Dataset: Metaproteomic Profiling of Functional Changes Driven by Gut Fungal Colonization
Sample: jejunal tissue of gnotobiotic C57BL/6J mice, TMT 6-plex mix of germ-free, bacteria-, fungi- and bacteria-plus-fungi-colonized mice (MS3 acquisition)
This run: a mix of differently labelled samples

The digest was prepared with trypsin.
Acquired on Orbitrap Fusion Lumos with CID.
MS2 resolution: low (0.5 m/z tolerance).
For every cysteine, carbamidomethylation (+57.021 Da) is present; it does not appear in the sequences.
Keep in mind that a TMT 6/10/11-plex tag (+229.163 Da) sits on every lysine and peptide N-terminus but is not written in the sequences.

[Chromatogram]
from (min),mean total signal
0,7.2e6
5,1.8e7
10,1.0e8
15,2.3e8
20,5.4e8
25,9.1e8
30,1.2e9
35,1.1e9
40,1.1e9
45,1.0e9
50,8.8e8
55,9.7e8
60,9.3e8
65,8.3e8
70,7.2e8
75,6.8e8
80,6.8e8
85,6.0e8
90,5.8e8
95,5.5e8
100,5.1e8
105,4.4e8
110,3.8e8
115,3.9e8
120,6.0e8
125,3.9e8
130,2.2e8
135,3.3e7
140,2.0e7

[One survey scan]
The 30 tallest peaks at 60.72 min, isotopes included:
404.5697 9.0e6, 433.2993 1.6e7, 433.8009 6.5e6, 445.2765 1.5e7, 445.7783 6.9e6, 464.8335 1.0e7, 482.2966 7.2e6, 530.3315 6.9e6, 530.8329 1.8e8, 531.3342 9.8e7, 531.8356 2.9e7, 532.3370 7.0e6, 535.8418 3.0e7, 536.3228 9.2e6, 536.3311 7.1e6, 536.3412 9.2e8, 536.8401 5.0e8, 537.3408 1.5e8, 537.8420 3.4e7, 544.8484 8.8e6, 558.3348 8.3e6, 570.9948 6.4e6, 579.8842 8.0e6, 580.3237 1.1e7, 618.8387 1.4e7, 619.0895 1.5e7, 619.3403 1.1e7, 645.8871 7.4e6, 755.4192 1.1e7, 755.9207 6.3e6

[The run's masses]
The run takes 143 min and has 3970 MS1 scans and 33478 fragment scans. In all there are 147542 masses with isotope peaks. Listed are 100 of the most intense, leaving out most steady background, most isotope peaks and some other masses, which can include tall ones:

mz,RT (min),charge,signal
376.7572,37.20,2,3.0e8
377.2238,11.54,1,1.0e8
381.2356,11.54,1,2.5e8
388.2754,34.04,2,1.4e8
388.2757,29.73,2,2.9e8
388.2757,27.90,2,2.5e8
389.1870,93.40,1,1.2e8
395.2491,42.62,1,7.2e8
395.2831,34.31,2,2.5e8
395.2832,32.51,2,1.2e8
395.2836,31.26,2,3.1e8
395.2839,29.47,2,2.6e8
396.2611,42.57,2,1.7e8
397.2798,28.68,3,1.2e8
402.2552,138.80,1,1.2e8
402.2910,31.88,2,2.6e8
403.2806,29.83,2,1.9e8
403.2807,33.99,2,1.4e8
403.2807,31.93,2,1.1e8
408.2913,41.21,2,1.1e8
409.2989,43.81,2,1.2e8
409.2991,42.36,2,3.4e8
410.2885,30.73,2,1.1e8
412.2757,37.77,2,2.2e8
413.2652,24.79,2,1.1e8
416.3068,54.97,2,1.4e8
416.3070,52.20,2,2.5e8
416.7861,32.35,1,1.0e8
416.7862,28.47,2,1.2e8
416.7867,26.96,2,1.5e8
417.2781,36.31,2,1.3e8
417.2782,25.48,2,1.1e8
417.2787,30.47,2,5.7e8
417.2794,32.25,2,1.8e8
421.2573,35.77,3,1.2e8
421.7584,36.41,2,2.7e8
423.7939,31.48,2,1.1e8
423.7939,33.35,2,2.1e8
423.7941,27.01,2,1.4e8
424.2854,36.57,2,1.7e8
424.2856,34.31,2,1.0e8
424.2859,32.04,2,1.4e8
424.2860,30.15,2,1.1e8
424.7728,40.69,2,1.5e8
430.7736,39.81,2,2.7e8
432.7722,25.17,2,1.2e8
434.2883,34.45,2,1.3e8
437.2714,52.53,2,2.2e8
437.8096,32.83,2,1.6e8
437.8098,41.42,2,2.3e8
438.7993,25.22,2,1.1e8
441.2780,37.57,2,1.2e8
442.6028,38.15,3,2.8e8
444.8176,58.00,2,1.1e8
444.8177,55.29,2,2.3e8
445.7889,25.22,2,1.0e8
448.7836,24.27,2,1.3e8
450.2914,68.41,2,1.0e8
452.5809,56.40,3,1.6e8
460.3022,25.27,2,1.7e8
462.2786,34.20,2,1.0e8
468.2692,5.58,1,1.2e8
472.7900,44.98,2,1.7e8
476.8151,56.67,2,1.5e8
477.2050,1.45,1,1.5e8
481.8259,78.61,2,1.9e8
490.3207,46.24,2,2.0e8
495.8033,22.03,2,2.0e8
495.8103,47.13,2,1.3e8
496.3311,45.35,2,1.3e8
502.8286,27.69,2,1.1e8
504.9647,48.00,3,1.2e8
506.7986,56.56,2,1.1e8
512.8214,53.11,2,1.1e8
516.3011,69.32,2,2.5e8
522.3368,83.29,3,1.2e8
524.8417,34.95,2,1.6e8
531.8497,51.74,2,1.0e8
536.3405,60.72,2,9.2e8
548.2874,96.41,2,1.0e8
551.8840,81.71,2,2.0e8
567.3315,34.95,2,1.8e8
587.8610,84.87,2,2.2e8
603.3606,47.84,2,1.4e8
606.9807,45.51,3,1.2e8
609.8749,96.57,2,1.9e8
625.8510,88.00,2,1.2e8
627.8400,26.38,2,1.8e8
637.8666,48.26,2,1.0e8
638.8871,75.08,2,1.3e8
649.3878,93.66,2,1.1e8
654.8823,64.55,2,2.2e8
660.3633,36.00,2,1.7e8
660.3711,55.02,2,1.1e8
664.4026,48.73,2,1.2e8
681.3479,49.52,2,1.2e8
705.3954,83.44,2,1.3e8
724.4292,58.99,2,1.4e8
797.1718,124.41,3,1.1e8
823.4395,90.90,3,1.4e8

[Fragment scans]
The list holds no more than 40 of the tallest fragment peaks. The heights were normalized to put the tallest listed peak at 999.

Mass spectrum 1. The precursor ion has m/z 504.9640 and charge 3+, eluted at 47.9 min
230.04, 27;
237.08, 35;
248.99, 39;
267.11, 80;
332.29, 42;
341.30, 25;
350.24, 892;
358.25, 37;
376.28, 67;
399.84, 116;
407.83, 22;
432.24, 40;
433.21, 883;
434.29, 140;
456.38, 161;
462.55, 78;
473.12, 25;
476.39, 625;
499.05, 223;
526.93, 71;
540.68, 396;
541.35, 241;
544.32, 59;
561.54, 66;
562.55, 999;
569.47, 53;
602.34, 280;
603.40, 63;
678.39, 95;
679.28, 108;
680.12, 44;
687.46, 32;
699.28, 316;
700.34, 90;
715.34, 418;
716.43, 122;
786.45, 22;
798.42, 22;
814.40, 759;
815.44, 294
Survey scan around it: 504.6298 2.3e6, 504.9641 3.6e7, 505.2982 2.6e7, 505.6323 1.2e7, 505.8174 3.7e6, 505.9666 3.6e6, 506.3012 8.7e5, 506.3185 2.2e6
Best candidate: GVSEIVHEGK
ID confidence: secure
Source protein: Fatty acid-binding protein, liver (Fabp1, P12710)
Labelled peaks:
350.24,y(4)²⁺
376.28,y(1)
399.84,y(5)²⁺
407.83,b(6)²⁺
433.21,y(2)
434.29,y(2) 13C
456.38,y(6)²⁺
473.12,b(3)
476.39,b(7)²⁺
499.05,p-H2O³⁺
540.68,b(8)²⁺
544.32,y(3)-H2O
562.55,y(3)
569.47,b(9)²⁺
602.34,b(4)
603.40,b(4) 13C
699.28,y(4)
700.34,y(4) 13C
715.34,b(5)
716.43,b(5) 13C
798.42,y(5)
814.40,b(6)
815.44,b(6) 13C

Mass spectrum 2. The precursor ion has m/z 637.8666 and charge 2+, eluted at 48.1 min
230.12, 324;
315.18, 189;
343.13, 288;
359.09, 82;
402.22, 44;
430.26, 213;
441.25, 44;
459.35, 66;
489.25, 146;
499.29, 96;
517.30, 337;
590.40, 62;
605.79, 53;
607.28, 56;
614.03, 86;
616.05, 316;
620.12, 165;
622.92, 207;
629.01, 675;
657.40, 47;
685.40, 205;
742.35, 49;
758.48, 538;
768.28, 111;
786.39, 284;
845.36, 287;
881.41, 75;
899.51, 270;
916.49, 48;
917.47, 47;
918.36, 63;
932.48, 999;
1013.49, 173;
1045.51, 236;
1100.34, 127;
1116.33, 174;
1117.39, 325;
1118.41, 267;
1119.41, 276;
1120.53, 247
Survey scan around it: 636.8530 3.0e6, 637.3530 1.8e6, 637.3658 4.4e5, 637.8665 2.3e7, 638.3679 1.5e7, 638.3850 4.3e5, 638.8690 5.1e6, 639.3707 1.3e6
Best candidate: LSSPATLNSR
ID confidence: secure
Source protein: Trypsin (P00761, Sus scrofa), a common contaminant
Labelled peaks:
315.18,a(1)
343.13,b(1)
359.09,y(3)-NH3
402.22,a(2)
430.26,b(2)
489.25,y(4) or a(3)
499.29,b(3)-H2O
517.30,b(3)
590.40,y(5)
629.01,p-H2O²⁺
657.40,a(5)
685.40,b(5)
758.48,y(7)
786.39,b(6)
845.36,y(8)
881.41,b(7)-H2O
899.51,b(7)
932.48,y(9)
1013.49,b(8)

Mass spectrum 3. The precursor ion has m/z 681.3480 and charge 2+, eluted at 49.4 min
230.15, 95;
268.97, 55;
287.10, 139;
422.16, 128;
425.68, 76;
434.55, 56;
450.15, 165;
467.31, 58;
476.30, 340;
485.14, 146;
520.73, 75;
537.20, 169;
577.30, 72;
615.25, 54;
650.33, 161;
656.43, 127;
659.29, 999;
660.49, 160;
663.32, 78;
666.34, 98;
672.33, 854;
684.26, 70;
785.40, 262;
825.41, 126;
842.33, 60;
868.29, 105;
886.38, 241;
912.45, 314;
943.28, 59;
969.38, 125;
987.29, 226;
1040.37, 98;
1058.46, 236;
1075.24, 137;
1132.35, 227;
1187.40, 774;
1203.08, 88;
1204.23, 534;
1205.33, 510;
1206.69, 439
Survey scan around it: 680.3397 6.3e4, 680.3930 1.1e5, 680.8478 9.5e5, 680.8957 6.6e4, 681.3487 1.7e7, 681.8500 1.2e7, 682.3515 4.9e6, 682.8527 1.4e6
Best candidate: GYSFTTTAER
ID confidence: secure
Source protein: Actin, cytoplasmic 1 (Actb, P60710) (or a close relative)
Labelled peaks:
287.10,b(1)
422.16,a(2)
450.15,b(2)
476.30,y(4)
537.20,b(3)
577.30,y(5)
656.43,a(4)
666.34,b(4)-H2O
672.33,p-H2O²⁺
684.26,b(4)
785.40,b(5)
825.41,y(7)
868.29,b(6)-H2O
886.38,b(6)
912.45,y(8)
969.38,b(7)-H2O
987.29,b(7)
1040.37,b(8)-H2O
1058.46,b(8)
1075.24,y(9)
1187.40,b(9)

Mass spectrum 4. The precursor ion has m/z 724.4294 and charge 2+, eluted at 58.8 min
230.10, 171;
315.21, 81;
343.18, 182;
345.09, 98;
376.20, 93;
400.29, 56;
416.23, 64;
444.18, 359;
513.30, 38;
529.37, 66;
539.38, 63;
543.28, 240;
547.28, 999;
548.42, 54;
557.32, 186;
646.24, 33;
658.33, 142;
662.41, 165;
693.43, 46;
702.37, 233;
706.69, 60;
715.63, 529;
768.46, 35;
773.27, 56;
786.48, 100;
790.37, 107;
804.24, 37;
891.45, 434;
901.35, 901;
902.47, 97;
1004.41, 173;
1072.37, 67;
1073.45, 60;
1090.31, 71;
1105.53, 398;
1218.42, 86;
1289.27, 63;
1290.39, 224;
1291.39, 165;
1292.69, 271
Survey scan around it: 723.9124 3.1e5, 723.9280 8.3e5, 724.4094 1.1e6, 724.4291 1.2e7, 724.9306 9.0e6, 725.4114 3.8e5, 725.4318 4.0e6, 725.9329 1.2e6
Best candidate: LTITQDGNK
ID confidence: secure
Source protein: Fatty acid-binding protein, intestinal (Fabp2, P55050)
Labelled peaks:
315.21,a(1)
343.18,b(1)
376.20,y(1)
416.23,a(2)
444.18,b(2)
529.37,a(3)
539.38,b(3)-H2O
547.28,y(3)
548.42,y(3) 13C
557.32,b(3)
658.33,b(4)
662.41,y(4)
715.63,p-H2O²⁺
768.46,b(5)-H2O
773.27,y(5)-NH3
786.48,b(5)
790.37,y(5)
891.45,y(6)
901.35,b(6)
902.47,b(6) 13C
1004.41,y(7)
1072.37,b(8)
1105.53,y(8)

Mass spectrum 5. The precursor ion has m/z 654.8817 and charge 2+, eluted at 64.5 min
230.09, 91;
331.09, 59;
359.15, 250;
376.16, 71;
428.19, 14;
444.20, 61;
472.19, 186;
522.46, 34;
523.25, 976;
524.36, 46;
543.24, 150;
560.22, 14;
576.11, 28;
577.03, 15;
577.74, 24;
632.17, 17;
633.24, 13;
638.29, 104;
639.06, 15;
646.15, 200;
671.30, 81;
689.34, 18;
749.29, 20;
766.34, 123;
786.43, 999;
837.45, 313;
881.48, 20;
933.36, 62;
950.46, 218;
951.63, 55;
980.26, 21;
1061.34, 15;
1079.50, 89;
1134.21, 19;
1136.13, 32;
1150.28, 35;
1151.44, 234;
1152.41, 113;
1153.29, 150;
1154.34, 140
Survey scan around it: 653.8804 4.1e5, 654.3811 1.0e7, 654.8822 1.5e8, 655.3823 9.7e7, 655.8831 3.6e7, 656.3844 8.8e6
Best candidate: EIAQDFK
ID confidence: secure
Source protein: Histone H3.3 (H3-3a, P84244) (or a close relative)
Labelled peaks:
331.09,a(1)
359.15,b(1)
376.16,y(1)
444.20,a(2)
472.19,b(2)
523.25,y(2)
524.36,y(2) 13C
543.24,b(3)
638.29,y(3)
671.30,b(4)
749.29,y(4)-NH3
766.34,y(4)
786.43,b(5)
837.45,y(5)
933.36,b(6)
950.46,y(6)
951.63,y(6) 13C

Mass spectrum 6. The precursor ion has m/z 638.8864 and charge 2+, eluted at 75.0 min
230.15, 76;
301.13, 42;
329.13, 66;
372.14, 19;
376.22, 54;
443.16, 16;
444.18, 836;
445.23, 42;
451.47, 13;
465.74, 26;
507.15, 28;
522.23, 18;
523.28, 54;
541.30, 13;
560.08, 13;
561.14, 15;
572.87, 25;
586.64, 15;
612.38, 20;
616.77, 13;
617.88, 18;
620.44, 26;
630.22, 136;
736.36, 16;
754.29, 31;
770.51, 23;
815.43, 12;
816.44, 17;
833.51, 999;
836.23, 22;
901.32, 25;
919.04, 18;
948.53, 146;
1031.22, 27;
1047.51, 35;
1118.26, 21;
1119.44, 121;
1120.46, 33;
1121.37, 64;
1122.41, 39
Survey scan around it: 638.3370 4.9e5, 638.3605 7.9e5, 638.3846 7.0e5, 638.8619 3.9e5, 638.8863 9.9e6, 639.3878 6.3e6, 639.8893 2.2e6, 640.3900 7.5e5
Best candidate: VDPVNFK
ID confidence: secure
Source protein: Alpha globin 1 (Hba-a1, Q91VB8) (or a close relative)
Labelled peaks:
301.13,a(1)
329.13,b(1)
376.22,y(1)
444.18,b(2)
445.23,b(2) 13C
465.74,y(6)-H2O²⁺
541.30,b(3)
612.38,a(4)
620.44,y(3)-NH3
754.29,b(5)
833.51,y(5)
901.32,b(6)
948.53,y(6)

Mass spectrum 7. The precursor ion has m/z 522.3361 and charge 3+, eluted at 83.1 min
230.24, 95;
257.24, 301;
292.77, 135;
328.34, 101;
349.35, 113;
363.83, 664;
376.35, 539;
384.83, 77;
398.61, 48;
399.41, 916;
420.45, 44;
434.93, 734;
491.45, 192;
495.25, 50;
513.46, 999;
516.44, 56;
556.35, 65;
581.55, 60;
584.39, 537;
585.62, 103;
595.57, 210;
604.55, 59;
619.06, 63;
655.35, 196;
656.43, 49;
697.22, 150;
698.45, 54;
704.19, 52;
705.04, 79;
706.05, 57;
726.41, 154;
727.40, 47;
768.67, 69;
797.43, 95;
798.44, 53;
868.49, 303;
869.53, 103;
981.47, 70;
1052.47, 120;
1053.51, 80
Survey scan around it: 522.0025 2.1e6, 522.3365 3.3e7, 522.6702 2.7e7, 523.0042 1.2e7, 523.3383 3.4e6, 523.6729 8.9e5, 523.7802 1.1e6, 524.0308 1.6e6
Best candidate: VVAGVAAALAHK
ID confidence: secure
Source protein: Beta-globin (Hbb-bs, A8DUK4)
Labelled peaks:
257.24,y(2)²⁺
292.77,y(3)²⁺
328.34,b(5)²⁺
349.35,y(4)²⁺
363.83,b(6)²⁺
376.35,y(1)
384.83,y(5)²⁺
399.41,b(7)²⁺
420.45,y(6)²⁺
434.93,b(8)²⁺
491.45,b(9)²⁺
495.25,y(2)-H2O
513.46,y(2)
516.44,p-H2O³⁺
556.35,b(4)
584.39,y(3)
595.57,b(11)²⁺
619.06,y(11)²⁺
655.35,b(5)
656.43,b(5) 13C
697.22,y(4)
726.41,b(6)
727.40,b(6) 13C
768.67,y(5)
797.43,b(7)
798.44,b(7) 13C
868.49,b(8)
869.53,b(8) 13C
981.47,b(9)
1052.47,b(10)
1053.51,b(10) 13C

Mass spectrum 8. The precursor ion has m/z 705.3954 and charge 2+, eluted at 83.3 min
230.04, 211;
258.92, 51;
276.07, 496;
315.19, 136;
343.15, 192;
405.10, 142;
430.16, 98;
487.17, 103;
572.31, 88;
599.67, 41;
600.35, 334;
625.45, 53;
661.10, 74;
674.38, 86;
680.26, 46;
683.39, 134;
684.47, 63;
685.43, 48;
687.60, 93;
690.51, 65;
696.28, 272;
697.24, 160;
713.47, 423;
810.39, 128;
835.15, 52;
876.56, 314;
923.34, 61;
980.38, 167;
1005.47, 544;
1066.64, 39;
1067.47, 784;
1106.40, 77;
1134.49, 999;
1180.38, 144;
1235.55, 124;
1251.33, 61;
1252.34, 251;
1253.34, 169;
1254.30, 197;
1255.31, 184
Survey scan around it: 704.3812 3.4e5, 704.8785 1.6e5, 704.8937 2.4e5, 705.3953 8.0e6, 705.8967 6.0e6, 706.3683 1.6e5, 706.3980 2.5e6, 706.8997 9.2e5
Best candidate: ISGLIYEETR
ID confidence: secure
Source protein: Histone H4 (H4c1, P62806)
Labelled peaks:
258.92,y(2)-NH3
276.07,y(2)
315.19,a(1)
343.15,b(1)
405.10,y(3)
430.16,b(2)
487.17,b(3)
572.31,a(4)
600.35,b(4)
680.26,y(5)-NH3
696.28,p-H2O²⁺
697.24,y(5)
713.47,b(5)
810.39,y(6)
876.56,b(6)
923.34,y(7)
980.38,y(8)
1005.47,b(7)
1067.47,y(9)
1134.49,b(8)
1235.55,b(9)

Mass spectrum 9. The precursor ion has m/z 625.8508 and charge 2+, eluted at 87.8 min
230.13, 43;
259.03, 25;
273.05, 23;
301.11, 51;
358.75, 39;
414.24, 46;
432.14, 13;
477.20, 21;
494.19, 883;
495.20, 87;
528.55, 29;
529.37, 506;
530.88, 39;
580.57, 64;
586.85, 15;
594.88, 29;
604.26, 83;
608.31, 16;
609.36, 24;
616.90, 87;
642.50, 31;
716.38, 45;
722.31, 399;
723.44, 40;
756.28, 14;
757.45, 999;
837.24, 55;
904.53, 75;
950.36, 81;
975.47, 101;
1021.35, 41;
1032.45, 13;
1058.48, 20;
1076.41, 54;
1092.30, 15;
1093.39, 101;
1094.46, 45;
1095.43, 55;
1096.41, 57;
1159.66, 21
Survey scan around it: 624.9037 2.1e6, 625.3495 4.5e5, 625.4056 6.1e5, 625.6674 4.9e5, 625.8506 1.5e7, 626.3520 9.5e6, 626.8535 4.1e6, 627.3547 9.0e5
Best candidate: ALDIDFATR
ID confidence: secure
Source protein: Retinol-binding protein 2 (Rbp2, Q08652)
Labelled peaks:
259.03,y(2)-NH3
273.05,a(1)
301.11,b(1)
414.24,b(2)
477.20,y(4)-NH3
494.19,y(4)
495.20,y(4) 13C
529.37,b(3)
609.36,y(5)
616.90,p-H2O²⁺
642.50,b(4)
722.31,y(6)
723.44,y(6) 13C
757.45,b(5)
837.24,y(7)
904.53,b(6)
950.36,y(8)
975.47,b(7)
1058.48,b(8)-H2O
1076.41,b(8)

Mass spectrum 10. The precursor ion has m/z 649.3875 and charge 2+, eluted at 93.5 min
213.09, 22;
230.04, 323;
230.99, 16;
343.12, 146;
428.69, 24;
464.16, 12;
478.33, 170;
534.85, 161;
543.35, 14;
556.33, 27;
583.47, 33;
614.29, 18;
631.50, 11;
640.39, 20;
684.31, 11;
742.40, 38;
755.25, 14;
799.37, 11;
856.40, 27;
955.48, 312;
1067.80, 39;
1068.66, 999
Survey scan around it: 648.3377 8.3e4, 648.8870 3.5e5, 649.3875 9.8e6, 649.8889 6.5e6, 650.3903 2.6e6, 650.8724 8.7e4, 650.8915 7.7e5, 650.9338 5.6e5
Best candidate: VTIAQGGVLPN
ID confidence: secure
Source protein: Histone H2AX (H2ax, P27661) (or a close relative)
Labelled peaks:
213.09,y(2)-NH3
230.04,y(2)
343.12,y(3)
543.35,b(3)
556.33,y(6)
614.29,b(4)
684.31,y(7)
742.40,b(5)
799.37,b(6)
856.40,b(7)
955.48,b(8)
1068.66,b(9)

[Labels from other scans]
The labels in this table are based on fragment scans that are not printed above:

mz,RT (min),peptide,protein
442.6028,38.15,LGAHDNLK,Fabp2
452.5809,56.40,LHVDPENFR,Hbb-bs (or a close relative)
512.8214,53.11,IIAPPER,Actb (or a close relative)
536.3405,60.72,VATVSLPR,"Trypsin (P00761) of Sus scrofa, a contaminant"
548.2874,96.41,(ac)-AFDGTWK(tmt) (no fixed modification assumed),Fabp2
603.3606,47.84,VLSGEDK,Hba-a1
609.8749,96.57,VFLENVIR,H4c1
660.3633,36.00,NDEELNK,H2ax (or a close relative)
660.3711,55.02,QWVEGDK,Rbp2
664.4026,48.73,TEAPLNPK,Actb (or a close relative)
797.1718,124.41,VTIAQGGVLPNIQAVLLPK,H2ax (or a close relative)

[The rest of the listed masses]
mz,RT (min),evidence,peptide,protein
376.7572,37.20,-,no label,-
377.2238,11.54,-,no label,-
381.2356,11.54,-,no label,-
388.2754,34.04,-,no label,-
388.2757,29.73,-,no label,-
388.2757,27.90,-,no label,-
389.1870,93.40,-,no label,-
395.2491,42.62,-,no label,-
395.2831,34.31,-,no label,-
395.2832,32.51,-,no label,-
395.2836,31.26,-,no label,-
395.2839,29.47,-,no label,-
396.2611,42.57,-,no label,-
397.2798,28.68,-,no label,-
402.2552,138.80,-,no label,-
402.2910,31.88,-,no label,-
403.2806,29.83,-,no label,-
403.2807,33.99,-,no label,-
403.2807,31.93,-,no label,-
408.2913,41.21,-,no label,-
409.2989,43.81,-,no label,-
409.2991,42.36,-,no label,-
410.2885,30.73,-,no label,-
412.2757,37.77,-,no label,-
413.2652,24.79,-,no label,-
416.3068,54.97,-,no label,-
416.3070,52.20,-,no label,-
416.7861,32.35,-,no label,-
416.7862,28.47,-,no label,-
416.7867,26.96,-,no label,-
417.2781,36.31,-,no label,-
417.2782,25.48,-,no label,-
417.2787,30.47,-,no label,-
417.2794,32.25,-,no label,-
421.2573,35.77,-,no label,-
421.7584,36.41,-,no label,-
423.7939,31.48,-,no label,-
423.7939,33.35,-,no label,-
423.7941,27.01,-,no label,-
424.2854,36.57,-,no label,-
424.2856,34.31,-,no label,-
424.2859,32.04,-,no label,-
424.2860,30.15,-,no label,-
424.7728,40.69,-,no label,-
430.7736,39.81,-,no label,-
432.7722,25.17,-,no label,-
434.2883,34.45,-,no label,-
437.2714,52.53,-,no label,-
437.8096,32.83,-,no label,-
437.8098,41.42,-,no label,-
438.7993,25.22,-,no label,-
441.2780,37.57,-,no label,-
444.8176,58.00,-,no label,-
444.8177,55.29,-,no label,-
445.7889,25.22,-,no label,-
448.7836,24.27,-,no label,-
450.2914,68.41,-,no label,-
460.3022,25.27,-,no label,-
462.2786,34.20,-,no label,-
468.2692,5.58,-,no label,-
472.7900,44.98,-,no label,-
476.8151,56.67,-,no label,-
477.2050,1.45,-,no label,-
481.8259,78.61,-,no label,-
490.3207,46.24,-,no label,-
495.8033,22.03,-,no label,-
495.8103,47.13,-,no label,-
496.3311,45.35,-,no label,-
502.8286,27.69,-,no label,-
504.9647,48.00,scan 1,GVSEIVHEGK,Fabp1
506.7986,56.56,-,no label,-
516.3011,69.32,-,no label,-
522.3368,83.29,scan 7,VVAGVAAALAHK,Hbb-bs
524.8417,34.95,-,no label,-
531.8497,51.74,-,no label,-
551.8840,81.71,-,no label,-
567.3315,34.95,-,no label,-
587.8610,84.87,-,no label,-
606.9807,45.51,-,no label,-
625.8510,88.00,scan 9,ALDIDFATR,Rbp2
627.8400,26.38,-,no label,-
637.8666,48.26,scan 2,LSSPATLNSR,"Trypsin (P00761) of Sus scrofa, a contaminant"
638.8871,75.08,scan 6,VDPVNFK,Hba-a1 (or a close relative)
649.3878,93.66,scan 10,VTIAQGGVLPN,H2ax (or a close relative)
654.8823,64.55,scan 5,EIAQDFK,H3-3a (or a close relative)
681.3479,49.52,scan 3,GYSFTTTAER,Actb (or a close relative)
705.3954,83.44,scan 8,ISGLIYEETR,H4c1
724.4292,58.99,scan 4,LTITQDGNK,Fabp2
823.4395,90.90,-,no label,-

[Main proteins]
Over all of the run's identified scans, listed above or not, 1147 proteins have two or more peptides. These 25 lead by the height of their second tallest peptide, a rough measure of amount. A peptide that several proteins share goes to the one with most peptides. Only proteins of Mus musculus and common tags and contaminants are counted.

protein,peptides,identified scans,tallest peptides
"Histone H3.3 (H3-3a, P84244) (or a close relative)",9,10,2.2e8 1.8e8 9.1e6
"Fatty acid-binding protein, intestinal (Fabp2, P55050)",19,42,2.8e8 1.4e8 1.0e8
"Alpha globin 1 (Hba-a1, Q91VB8)",28,35,1.4e8 1.3e8 9.6e7
"Histone H4 (H4c1, P62806)",16,20,1.9e8 1.3e8 9.9e7
"Actin, cytoplasmic 1 (Actb, P60710)",61,76,1.5e8 1.2e8 1.2e8
"Beta-globin (Hbb-bs, A8DUK4)",34,49,1.6e8 1.2e8 1.0e8
"Retinol-binding protein 2 (Rbp2, Q08652)",19,86,1.2e8 1.1e8 5.7e7
"Histone H2AX (H2ax, P27661)",13,16,1.7e8 1.1e8 1.1e8
"Trypsin (P00761, Sus scrofa), a common contaminant",36,49,9.2e8 1.0e8 6.7e7
"Histone H2B type 1-C/E/G (H2bc4, Q6ZWY9) (or a close relative)",14,17,1.6e8 9.6e7 8.3e7
"Albumin (Alb, P07724)",93,109,8.7e7 8.2e7 7.4e7
"Glyceraldehyde-3-phosphate dehydrogenase (Gapdh, P16858)",45,51,8.3e7 7.9e7 6.1e7
"Fatty acid-binding protein, liver (Fabp1, P12710)",20,30,1.2e8 7.1e7 6.6e7
"Keratin, type II cytoskeletal 8 (Krt8, P11679)",45,66,6.8e7 6.7e7 5.9e7
"ADP/ATP translocase 2 (Slc25a5, P51881)",36,38,8.0e7 6.2e7 6.0e7
"Malate dehydrogenase, mitochondrial (Mdh2, P08249)",32,43,7.4e7 6.1e7 5.8e7
"Fructose-bisphosphate aldolase B (Aldob, Q91Y97)",38,44,7.6e7 5.9e7 4.6e7
"Calmodulin-1 (Calm1, P0DP26)",17,25,6.7e7 4.7e7 3.8e7
"Keratin, type I cytoskeletal 19 (Krt19, P19001)",45,57,4.7e7 4.4e7 4.3e7
"Elongation factor 1-alpha 1 (Eef1a1, P10126)",38,41,4.7e7 4.2e7 3.8e7
"Creatine kinase U-type, mitochondrial (Ckmt1, P30275)",33,48,4.2e7 3.9e7 3.7e7
"Malate dehydrogenase, cytoplasmic (Mdh1, P14152)",24,26,4.2e7 3.8e7 3.6e7
"Microsomal triglyceride transfer protein large subunit (Mttp, O08601)",72,86,5.5e7 3.7e7 2.9e7
"Protein disulfide-isomerase (P4hb, P09103)",50,54,3.9e7 3.7e7 3.6e7
"Thymosin beta-4 (Tmsb4x, P20065) (or a close relative)",2,3,7.9e7 3.7e7